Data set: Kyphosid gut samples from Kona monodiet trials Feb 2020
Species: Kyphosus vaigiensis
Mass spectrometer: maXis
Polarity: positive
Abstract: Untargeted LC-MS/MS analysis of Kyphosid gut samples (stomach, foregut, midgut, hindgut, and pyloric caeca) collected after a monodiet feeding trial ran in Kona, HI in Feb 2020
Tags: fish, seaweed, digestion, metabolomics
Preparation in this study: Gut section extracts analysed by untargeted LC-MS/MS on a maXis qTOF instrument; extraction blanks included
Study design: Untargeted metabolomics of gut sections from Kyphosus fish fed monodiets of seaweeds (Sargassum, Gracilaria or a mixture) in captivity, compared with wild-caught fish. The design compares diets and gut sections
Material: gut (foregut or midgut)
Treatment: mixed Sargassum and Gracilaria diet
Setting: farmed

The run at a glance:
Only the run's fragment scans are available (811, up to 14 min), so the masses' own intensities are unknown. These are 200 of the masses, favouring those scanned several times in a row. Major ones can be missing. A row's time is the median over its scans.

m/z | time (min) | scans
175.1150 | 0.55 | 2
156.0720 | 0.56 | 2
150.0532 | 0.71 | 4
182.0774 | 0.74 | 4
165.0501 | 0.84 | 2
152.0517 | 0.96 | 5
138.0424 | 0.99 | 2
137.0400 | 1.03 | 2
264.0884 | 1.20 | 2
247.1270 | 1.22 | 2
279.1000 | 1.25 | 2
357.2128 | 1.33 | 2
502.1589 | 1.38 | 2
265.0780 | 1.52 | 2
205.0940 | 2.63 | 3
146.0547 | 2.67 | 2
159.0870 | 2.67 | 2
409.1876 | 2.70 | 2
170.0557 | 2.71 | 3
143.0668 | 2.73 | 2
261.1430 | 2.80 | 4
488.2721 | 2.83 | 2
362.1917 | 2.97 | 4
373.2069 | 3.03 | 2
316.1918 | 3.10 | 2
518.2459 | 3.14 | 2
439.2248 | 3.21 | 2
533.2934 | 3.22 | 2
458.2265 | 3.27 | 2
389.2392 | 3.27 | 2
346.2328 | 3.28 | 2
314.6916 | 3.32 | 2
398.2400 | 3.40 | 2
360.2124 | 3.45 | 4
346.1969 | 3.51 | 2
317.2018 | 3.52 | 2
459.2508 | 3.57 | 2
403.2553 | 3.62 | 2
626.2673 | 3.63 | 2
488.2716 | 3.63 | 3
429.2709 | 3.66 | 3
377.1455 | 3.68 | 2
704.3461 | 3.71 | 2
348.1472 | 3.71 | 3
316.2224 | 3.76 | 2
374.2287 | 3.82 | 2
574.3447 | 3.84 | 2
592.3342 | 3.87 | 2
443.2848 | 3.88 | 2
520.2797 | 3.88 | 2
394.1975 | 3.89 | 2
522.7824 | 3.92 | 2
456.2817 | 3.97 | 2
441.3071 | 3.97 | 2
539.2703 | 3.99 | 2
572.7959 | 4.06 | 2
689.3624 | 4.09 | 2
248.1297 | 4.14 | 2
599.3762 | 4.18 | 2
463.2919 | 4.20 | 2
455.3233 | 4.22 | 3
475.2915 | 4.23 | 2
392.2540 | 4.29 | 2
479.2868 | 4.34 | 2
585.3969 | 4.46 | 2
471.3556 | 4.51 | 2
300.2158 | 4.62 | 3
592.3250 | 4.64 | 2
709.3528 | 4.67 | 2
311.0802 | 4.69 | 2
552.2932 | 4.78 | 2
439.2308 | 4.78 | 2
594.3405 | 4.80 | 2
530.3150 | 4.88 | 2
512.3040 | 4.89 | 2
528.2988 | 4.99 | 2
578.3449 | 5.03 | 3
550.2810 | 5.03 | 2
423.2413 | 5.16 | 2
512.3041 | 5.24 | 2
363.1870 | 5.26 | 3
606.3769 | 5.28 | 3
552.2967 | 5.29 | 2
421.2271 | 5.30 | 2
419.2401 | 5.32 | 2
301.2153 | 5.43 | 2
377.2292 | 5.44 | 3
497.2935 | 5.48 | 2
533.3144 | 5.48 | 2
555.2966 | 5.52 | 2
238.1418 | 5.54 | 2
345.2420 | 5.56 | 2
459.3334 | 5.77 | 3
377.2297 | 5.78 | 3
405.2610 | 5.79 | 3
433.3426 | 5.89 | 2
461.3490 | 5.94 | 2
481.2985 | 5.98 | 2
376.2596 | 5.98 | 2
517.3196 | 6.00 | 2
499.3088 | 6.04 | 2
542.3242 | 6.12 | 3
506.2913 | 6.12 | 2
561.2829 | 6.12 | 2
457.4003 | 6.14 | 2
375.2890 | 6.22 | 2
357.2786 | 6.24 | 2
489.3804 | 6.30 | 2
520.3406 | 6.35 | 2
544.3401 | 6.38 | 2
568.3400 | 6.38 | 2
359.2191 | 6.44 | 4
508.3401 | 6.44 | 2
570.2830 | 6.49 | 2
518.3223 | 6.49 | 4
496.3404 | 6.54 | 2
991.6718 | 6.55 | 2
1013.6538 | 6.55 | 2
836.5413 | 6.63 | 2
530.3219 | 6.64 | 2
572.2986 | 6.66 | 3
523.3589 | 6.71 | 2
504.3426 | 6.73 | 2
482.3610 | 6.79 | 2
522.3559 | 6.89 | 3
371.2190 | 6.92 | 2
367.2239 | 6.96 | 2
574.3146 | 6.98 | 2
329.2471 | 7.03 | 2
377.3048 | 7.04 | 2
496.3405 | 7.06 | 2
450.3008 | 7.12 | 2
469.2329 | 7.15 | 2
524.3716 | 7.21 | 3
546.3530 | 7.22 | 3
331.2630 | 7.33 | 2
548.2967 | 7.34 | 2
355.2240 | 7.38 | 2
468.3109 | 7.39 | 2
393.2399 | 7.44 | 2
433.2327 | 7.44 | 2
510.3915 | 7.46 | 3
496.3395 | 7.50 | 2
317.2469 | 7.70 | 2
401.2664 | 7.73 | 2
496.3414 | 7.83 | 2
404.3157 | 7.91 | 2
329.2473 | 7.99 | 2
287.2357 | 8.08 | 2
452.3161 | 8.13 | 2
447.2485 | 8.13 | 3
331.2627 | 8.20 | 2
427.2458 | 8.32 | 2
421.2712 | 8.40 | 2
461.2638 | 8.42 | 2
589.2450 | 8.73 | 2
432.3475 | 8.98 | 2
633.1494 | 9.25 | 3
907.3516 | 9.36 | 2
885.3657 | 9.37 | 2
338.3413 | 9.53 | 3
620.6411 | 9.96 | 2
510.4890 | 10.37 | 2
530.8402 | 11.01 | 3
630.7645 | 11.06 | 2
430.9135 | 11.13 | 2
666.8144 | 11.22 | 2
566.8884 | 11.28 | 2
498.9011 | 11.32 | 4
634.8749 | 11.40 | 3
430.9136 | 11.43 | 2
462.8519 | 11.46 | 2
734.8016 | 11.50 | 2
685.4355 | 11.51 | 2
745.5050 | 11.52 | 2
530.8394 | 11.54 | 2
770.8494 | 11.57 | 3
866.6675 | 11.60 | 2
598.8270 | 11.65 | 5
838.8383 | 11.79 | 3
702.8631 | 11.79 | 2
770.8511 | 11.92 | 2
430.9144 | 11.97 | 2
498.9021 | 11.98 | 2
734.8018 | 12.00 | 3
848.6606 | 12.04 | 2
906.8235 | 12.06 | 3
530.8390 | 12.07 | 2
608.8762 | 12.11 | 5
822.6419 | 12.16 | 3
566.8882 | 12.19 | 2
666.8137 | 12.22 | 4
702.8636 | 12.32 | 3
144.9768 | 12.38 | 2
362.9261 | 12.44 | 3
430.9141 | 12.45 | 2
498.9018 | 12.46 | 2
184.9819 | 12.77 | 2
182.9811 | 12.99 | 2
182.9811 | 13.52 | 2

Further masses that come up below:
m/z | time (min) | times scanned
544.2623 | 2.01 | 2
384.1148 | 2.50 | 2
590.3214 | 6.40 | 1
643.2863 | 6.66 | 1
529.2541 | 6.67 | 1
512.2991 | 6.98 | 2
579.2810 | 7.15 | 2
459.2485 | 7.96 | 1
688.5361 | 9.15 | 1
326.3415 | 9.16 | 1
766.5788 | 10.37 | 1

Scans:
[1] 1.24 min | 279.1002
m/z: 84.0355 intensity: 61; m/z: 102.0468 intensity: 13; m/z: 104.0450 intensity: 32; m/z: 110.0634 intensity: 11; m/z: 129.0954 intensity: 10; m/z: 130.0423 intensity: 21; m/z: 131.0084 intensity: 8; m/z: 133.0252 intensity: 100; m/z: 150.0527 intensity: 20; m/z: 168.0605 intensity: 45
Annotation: Tentatively gamma-Glutamylmethionine, CSCCC(NC(=O)CCC(N)C(=O)O)C(=O)O (C10H18N2O5S, [M+H]+). This scan alone may not settle the call.
Peak assignments:
102.0468 C8H6+•
130.0423 C9H6O+•
131.0084 C3H3N2O4+ (loss of C7H16OS)
133.0252 C3H5N2O4+ (loss of C7H14OS)
168.0605 C9H12OS+•
Candidates for C10H18N2O5S [M+H]+, with the chance of each:
gamma-Glutamylmethionine, CSCCC(NC(=O)CCC(N)C(=O)O)C(=O)O, p=0.50
other, p=0.50

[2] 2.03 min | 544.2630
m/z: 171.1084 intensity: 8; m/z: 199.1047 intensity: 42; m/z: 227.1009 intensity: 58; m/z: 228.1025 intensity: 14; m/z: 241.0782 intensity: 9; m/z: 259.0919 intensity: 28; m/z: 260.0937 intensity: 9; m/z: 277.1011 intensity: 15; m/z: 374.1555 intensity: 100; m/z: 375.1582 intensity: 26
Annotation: Tentatively CC(NC(=O)C(N)C(C)C)C(=O)N1CCCC1C(=O)NC(CCC(=O)O)C(=O)NC(CCC(=O)O)C(=O)O or a related isomer (C23H37N5O10, [M+H]+).
Peak assignments:
199.1047 C4H15N4O5+
241.0782 C5H13N4O7+
259.0919 C10H15N2O6+
374.1555 C15H24N3O8+ (loss of C8H14N2O2)
Candidates for C23H37N5O10 [M+H]+, with the chance of each:
CC(NC(=O)C(N)C(C)C)C(=O)N1CCCC1C(=O)NC(CCC(=O)O)C(=O)NC(CCC(=O)O)C(=O)O, p=0.37
CC(N)C(=O)NC(C(=O)N1CCCC1C(=O)NC(CCC(=O)O)C(=O)NC(CCC(=O)O)C(=O)O)C(C)C (in silico), p=0.04
other, p=0.59

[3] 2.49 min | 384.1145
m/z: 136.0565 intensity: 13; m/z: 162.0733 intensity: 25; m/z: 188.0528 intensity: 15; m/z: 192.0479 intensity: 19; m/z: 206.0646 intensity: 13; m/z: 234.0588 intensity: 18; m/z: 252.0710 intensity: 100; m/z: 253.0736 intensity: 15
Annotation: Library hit: S-N6-succinyladenosine; C14H17N5O8; [M+H]+; O=C(O)CC(Nc1ncnc2c1ncn2C1OC(CO)C(O)C1O)C(=O)O.
Peak assignments:
234.0588 C6H10N4O6+•
252.0710 C8H14NO8+ (loss of C6H4N4)

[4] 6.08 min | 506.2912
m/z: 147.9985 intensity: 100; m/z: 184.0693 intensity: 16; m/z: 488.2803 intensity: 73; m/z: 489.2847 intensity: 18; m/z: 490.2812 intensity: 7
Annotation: Tentatively Taurolithocholic acid, CC(CCC(=O)NCCS(=O)(=O)O)C1CCC2C3CCC4CC(O)CCC4(C)C3CCC12C (C26H45NO5S, [M+Na]+). Likely class: Steroids and steroid derivatives. This ion alone may not settle the call.
Peak assignments:
488.2803 C26H43NNaO4S+ (loss of H2O)

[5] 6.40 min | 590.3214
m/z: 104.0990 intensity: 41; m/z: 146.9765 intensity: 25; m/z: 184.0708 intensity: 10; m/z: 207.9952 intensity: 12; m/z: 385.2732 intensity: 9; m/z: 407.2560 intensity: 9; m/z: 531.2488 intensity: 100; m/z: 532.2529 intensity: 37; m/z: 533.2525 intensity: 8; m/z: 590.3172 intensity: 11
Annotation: Tentatively the lipid LPC 22:6 (C30H50NO7P, [M+Na]+).
Peak assignments:
531.2488 C27H41NaO7P+ (loss of C3H9N)
590.3172 precursor

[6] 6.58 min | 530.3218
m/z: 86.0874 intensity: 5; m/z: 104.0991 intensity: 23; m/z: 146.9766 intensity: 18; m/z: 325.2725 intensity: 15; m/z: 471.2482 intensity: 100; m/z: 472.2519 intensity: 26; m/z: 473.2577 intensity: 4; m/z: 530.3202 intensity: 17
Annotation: Probably LPC 17:1, C25H50NO7P, as [M+Na]+.
Peak assignments:
471.2482 C22H41NaO7P+ (loss of C3H9N)
530.3202 precursor

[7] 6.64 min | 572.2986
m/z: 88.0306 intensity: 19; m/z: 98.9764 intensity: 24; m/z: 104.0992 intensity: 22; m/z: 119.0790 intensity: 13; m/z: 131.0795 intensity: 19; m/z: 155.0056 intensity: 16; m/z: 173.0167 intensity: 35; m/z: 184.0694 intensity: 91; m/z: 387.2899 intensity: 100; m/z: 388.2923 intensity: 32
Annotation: Tentatively the lipid LPS 22:5 (C28H46NO9P, [M+H]+).

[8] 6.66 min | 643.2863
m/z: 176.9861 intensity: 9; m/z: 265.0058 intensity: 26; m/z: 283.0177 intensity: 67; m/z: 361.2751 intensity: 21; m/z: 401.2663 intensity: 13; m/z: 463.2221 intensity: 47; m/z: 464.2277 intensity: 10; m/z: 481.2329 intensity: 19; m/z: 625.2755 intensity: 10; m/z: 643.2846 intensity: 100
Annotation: Tentatively the lipid LPI 20:4 (C29H49O12P, [M+Na]+).
Peak assignments:
283.0177 C6H13NaO9P+
361.2751 C23H37O3+
463.2221 C23H37NaO6P+ (loss of C6H12O6)
481.2329 C23H39NaO7P+ (loss of C6H10O5)
625.2755 C29H47NaO11P+ (loss of H2O)
643.2846 precursor

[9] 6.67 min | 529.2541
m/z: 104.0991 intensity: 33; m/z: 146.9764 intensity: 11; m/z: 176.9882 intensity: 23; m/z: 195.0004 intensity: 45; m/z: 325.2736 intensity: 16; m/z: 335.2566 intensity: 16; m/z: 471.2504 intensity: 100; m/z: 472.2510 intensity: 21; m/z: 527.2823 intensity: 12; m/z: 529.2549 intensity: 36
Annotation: Tentatively the lipid LPG 18:3 (C24H43O9P, [M+Na]+). This scan alone may not settle the call.
Peak assignments:
325.2736 C20H37O3+
529.2549 precursor

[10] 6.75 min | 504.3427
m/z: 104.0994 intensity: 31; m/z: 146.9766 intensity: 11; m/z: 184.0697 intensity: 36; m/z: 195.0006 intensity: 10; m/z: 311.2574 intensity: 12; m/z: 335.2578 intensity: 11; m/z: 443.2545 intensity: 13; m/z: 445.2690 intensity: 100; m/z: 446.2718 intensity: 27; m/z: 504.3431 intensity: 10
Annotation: Tentatively the lipid LPC O-16:0 (C24H52NO6P, [M+Na]+).

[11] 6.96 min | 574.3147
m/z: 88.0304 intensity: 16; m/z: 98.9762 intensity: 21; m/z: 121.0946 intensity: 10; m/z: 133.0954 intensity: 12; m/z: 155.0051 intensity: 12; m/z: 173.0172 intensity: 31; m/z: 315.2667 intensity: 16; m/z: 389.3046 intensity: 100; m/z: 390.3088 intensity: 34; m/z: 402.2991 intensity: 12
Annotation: Probably LPS 22:4, C28H48NO9P, as [M+H]+.
Peak assignments:
315.2667 C22H35O+
389.3046 C25H41O3+ (loss of C3H8NO6P)
402.2991 C25H40NO3+ (loss of C3H9O6P)

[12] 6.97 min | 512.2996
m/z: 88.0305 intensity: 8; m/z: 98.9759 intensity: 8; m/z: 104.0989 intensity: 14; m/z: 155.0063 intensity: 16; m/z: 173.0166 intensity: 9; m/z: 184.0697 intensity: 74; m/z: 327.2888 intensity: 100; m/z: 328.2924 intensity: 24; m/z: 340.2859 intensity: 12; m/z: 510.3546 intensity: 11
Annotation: Tentatively the lipid LPS 17:0 (C23H46NO9P, [M+H]+).

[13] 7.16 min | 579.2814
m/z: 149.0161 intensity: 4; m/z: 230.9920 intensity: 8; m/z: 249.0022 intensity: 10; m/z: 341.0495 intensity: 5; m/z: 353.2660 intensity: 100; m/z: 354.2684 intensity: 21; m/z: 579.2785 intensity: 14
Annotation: Probably SQMG 16:0, C25H48O11S, as [M+Na]+.
Peak assignments:
341.0495 C9H18NaO10S+
353.2660 C19H38NaO4+
579.2785 precursor

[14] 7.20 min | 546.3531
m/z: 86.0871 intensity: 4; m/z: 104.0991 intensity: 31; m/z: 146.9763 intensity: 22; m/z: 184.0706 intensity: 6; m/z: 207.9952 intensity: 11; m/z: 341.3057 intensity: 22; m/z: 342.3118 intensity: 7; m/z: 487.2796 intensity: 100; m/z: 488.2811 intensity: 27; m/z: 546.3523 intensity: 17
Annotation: Tentatively the lipid LPC 18:0 (C26H54NO7P, [M+Na]+).
Peak assignments:
341.3057 C21H41O3+
487.2796 C23H45NaO7P+ (loss of C3H9N)
546.3523 precursor

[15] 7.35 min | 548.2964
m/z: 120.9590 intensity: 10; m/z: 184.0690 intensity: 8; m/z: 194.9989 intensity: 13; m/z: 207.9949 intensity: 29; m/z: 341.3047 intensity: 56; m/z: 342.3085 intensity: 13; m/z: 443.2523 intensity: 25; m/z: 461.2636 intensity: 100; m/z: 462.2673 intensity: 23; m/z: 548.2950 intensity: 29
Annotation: Tentatively the lipid LPS 18:0 (C24H48NO9P, [M+Na]+).
Peak assignments:
341.3047 C21H41O3+
443.2523 C21H41NaO6P+ (loss of C3H7NO3)
461.2636 C21H43NaO7P+ (loss of C3H5NO2)
548.2950 precursor

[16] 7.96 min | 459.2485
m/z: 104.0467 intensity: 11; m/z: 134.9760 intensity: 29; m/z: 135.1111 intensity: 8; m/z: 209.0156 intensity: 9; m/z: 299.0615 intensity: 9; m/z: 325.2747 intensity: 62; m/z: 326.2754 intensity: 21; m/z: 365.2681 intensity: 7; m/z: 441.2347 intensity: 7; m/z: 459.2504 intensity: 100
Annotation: Tentatively the lipid LPA 18:1 (C21H41O7P, [M+Na]+).

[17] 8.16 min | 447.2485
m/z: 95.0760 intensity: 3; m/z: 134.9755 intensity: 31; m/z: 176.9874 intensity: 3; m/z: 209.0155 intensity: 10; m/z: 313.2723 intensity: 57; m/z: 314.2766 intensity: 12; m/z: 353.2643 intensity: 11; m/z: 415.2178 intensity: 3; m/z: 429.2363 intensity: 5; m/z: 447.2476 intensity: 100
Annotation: Tentatively CCCCCCCCCCCCCCCC(=O)OCC(O)COP(=O)(O)OC or a related isomer (C20H41O7P, [M+Na]+).
Peak assignments:
313.2723 C19H37O3+ (loss of CH4NaO4P)
353.2643 C19H38NaO4+ (loss of CH3O3P)
429.2363 C20H39NaO6P+ (loss of H2O)
447.2476 precursor

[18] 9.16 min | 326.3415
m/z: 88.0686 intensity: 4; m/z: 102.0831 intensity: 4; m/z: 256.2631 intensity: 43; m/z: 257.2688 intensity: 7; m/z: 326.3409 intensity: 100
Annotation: Likely amylamine-C16:0, CCCCCCCCCCCCCCCC(=O)NCCCCC or a close isomer (C21H43NO, [M+H]+).
Peak assignments:
256.2631 C16H34NO+ (loss of C5H10)
326.3409 precursor
Candidates for C21H43NO [M+H]+, with the chance of each:
amylamine-C16:0, CCCCCCCCCCCCCCCC(=O)NCCCCC, p=0.23
N-pentan-3-ylhexadecanamide, CCCCCCCCCCCCCCCC(=O)NC(CC)CC, p=0.04
other, p=0.73

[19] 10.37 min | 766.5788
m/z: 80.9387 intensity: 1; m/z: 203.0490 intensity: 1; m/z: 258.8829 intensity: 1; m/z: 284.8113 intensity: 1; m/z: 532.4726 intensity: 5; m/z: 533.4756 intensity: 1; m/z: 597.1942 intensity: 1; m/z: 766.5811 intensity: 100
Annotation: Tentatively the lipid HexCer 36:1;O3 (C42H81NO9, [M+Na]+). This ion alone may not settle the call.

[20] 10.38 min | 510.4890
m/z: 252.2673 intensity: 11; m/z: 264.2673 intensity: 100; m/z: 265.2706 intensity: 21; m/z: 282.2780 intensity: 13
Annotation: [M+H]+ of Cer 18:1;O2/14:0, C32H63NO3 (rule-based lipid annotation). Double-bond positions are not determined.
Peak assignments:
252.2673 C17H34N+
264.2673 C18H34N+
282.2780 C18H36NO+

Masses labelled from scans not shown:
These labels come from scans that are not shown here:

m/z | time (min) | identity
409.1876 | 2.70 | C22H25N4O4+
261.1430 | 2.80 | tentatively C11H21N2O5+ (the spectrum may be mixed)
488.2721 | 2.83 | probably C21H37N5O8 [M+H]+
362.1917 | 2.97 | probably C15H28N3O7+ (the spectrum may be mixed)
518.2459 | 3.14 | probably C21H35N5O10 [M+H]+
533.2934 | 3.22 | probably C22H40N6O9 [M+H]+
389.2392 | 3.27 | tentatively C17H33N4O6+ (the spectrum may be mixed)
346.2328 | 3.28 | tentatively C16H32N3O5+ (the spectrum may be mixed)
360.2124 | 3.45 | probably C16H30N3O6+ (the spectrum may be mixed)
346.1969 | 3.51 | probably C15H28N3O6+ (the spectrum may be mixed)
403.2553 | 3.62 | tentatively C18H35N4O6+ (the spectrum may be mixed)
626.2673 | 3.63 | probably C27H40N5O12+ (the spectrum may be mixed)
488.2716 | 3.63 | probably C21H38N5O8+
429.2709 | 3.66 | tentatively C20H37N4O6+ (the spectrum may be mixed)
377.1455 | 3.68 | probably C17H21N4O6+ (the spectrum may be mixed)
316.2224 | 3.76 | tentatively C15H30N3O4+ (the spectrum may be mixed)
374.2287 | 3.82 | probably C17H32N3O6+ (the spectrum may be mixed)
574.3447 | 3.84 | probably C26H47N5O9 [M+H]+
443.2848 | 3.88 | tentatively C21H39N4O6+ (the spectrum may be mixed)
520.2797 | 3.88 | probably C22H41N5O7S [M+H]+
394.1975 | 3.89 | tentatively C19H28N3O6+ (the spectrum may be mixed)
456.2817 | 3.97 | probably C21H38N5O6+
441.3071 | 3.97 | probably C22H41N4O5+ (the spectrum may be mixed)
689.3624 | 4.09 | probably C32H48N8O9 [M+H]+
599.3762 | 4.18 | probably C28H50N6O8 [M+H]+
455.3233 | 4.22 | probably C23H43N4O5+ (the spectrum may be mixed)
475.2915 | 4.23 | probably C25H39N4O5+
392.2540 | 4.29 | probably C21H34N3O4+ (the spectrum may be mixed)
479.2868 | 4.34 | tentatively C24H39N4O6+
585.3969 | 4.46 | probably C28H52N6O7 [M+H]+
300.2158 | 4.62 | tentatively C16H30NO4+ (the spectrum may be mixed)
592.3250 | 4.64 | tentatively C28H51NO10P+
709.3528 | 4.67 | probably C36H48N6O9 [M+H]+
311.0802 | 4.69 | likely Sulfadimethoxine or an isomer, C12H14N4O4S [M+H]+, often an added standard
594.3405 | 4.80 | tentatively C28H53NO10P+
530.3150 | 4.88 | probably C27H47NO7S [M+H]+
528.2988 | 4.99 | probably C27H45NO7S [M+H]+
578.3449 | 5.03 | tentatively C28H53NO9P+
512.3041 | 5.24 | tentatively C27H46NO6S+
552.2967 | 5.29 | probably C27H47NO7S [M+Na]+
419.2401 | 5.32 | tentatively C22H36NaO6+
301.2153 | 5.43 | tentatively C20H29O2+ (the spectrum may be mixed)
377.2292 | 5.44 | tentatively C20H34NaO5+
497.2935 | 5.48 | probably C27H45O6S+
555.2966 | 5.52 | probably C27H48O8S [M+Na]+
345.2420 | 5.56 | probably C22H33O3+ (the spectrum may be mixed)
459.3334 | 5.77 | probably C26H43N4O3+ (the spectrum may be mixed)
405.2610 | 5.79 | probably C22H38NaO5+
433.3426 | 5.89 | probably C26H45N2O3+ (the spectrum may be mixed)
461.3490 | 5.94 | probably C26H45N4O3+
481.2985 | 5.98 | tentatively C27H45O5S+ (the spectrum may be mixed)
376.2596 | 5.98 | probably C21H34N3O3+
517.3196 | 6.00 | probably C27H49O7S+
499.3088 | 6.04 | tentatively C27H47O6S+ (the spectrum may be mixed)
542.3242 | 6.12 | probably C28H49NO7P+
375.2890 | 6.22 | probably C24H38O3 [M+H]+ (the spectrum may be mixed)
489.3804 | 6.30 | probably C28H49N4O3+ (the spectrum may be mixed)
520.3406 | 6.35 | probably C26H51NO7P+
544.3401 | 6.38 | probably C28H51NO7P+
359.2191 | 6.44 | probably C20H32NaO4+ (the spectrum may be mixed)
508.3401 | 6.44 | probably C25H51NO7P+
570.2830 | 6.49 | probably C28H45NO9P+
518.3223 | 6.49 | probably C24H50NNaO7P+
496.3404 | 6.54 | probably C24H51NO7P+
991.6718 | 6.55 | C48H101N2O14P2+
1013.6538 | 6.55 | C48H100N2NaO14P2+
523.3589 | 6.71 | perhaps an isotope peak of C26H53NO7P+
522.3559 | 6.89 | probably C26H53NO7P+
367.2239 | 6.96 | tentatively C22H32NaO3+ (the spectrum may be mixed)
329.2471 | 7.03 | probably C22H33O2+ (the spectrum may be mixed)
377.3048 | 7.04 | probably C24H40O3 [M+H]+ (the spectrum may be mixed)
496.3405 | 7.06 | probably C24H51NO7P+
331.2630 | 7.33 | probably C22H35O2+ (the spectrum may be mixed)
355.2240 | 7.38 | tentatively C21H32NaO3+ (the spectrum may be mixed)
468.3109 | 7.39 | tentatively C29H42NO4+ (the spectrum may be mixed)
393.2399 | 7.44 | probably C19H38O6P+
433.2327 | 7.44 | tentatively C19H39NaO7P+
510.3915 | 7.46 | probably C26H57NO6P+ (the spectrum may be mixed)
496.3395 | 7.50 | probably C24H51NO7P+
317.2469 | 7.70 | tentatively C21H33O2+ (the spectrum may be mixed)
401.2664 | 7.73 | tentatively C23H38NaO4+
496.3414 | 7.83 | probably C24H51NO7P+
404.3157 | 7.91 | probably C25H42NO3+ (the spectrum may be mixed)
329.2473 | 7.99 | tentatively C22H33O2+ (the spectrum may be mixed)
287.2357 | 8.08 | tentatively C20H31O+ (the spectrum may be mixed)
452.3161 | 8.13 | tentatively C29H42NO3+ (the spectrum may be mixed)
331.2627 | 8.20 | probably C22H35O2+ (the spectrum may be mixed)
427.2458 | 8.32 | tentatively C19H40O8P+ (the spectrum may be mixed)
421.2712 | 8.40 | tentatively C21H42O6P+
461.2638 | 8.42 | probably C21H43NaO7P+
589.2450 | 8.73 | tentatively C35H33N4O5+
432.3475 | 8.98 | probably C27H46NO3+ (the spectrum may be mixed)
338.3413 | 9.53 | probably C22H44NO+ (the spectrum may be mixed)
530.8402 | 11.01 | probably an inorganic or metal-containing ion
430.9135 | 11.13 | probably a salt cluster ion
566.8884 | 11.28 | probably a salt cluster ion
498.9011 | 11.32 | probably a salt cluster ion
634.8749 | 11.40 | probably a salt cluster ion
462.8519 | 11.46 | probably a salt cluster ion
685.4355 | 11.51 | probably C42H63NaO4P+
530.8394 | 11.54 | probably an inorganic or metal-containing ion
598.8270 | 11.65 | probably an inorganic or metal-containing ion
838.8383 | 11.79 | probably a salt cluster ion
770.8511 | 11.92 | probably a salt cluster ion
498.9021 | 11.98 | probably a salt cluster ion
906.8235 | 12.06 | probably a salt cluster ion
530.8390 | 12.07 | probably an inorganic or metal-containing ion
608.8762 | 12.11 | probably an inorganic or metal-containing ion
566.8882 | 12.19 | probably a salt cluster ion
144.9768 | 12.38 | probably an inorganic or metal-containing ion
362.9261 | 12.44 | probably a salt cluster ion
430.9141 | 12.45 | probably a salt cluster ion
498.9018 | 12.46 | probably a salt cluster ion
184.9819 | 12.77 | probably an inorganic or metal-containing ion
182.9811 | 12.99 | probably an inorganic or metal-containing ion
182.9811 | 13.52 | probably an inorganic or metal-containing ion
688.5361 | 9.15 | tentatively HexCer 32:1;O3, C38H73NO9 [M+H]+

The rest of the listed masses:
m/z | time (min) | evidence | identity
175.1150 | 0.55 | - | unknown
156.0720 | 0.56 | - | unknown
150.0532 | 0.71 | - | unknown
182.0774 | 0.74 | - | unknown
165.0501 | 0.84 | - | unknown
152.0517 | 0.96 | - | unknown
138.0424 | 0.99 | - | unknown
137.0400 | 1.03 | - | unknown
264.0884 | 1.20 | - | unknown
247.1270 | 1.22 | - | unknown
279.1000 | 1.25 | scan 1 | tentatively gamma-Glutamylmethionine, C10H18N2O5S [M+H]+
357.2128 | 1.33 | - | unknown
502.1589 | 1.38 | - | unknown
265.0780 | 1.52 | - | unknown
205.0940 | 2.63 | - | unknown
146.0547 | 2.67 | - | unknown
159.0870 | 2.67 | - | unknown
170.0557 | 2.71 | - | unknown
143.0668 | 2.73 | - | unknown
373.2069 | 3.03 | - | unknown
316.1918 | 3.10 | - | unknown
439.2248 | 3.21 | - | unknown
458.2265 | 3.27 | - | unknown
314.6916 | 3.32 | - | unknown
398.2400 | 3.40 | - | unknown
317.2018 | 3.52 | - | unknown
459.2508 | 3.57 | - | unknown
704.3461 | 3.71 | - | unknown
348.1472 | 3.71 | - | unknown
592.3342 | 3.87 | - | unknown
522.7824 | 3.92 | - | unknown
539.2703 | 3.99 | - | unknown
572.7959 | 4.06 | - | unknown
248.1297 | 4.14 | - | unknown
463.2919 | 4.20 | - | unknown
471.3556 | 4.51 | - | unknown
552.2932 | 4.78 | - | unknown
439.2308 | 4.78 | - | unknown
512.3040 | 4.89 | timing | probably [M+H-H2O]+ of the molecule that gives 530.3150 (C27H47NO7S)
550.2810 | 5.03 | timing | probably [M+Na]+ of the molecule that gives 528.2988 (C27H45NO7S)
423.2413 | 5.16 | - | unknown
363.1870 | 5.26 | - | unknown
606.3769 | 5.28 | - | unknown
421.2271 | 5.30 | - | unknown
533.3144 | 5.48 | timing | probably [M+H]+ of the molecule that gives 555.2966 (C27H48O8S)
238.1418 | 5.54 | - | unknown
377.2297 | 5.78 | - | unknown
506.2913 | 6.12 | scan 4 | tentatively Taurolithocholic acid, C26H45NO5S [M+Na]+
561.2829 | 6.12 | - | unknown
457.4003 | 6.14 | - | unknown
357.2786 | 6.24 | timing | probably [M+H-H2O]+ of the molecule that gives 375.2890 (C24H38O3)
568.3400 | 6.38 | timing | probably [M+H]+ of the molecule that gives 590.3214 (tentatively LPC 22:6)
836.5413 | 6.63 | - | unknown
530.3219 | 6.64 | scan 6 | likely LPC 17:1, C25H50NO7P [M+Na]+
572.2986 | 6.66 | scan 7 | tentatively LPS 22:5, C28H46NO9P [M+H]+
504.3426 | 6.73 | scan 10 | tentatively LPC O-16:0, C24H52NO6P [M+Na]+
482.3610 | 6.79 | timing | probably [M+H]+ of the molecule that gives 504.3426 (tentatively LPC O-16:0)
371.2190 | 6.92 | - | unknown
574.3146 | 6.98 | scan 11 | likely LPS 22:4, C28H48NO9P [M+H]+
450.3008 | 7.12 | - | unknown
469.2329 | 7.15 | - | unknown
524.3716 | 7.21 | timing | probably [M+H]+ of the molecule that gives 546.3530 (tentatively LPC 18:0)
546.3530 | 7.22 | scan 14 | tentatively LPC 18:0, C26H54NO7P [M+Na]+
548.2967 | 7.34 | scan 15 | tentatively LPS 18:0, C24H48NO9P [M+Na]+
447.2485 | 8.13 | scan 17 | tentatively CCCCCCCCCCCCCCCC(=O)OCC(O)COP(=O)(O)OC or an isomer, C20H41O7P [M+Na]+
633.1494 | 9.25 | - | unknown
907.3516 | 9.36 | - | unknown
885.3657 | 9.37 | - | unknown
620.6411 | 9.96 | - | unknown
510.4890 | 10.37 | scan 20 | Cer 18:1;O2/14:0, C32H63NO3 [M+H]+
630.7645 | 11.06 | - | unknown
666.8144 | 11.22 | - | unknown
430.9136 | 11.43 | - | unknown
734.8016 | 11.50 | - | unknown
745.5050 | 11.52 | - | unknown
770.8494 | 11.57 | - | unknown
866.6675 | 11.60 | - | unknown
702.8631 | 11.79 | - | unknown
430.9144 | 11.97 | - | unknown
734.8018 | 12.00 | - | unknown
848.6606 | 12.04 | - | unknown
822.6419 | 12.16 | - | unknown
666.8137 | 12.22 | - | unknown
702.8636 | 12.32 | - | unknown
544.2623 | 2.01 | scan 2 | tentatively CC(NC(=O)C(N)C(C)C)C(=O)N1CCCC1C(=O)NC(CCC(=O)O)C(=O)NC(CCC(=O)O)C(=O)O or an isomer, C23H37N5O10 [M+H]+
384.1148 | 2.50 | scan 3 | putatively S-N6-succinyladenosine, C14H17N5O8 [M+H]+
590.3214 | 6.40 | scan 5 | tentatively LPC 22:6, C30H50NO7P [M+Na]+
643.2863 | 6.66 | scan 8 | tentatively LPI 20:4, C29H49O12P [M+Na]+
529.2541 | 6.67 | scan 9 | tentatively LPG 18:3, C24H43O9P [M+Na]+
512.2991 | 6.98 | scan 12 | tentatively LPS 17:0, C23H46NO9P [M+H]+
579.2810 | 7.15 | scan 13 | likely SQMG 16:0, C25H48O11S [M+Na]+
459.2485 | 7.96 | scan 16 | tentatively LPA 18:1, C21H41O7P [M+Na]+
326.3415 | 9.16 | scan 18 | likely amylamine-C16:0 or an isomer, C21H43NO [M+H]+, usually a lab contaminant
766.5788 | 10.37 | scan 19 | tentatively HexCer 36:1;O3, C42H81NO9 [M+Na]+

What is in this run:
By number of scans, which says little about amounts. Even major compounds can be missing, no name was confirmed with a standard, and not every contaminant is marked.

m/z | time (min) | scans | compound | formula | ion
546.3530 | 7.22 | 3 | tentatively LPC 18:0 | C26H54NO7P | [M+Na]+
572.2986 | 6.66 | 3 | tentatively LPS 22:5 | C28H46NO9P | [M+H]+
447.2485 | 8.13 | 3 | tentatively CCCCCCCCCCCCCCCC(=O)OCC(O)COP(=O)(O)OC or an isomer | C20H41O7P | [M+Na]+
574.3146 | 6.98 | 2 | likely LPS 22:4 | C28H48NO9P | [M+H]+
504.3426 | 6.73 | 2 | tentatively LPC O-16:0 | C24H52NO6P | [M+Na]+
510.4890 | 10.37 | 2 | Cer 18:1;O2/14:0 | C32H63NO3 | [M+H]+
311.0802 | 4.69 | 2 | likely Sulfadimethoxine or an isomer, often an added standard | C12H14N4O4S | [M+H]+
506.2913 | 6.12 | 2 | tentatively Taurolithocholic acid | C26H45NO5S | [M+Na]+
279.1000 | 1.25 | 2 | tentatively gamma-Glutamylmethionine | C10H18N2O5S | [M+H]+
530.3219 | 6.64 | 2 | likely LPC 17:1 | C25H50NO7P | [M+Na]+
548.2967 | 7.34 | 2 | tentatively LPS 18:0 | C24H48NO9P | [M+Na]+
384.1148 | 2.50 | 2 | putatively S-N6-succinyladenosine | C14H17N5O8 | [M+H]+
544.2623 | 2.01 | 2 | tentatively CC(NC(=O)C(N)C(C)C)C(=O)N1CCCC1C(=O)NC(CCC(=O)O)C(=O)NC(CCC(=O)O)C(=O)O or an isomer | C23H37N5O10 | [M+H]+
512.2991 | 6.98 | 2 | tentatively LPS 17:0 | C23H46NO9P | [M+H]+
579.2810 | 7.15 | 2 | likely SQMG 16:0 | C25H48O11S | [M+Na]+
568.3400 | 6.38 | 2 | tentatively LPC 22:6 | C30H50NO7P | probably [M+H]+
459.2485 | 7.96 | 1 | tentatively LPA 18:1 | C21H41O7P | [M+Na]+
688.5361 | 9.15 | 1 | tentatively HexCer 32:1;O3 | C38H73NO9 | [M+H]+
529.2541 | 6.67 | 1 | tentatively LPG 18:3 | C24H43O9P | [M+Na]+
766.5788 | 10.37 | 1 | tentatively HexCer 36:1;O3 | C42H81NO9 | [M+Na]+
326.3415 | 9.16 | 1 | likely amylamine-C16:0 or an isomer, usually a lab contaminant | C21H43NO | [M+H]+
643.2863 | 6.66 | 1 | tentatively LPI 20:4 | C29H49O12P | [M+Na]+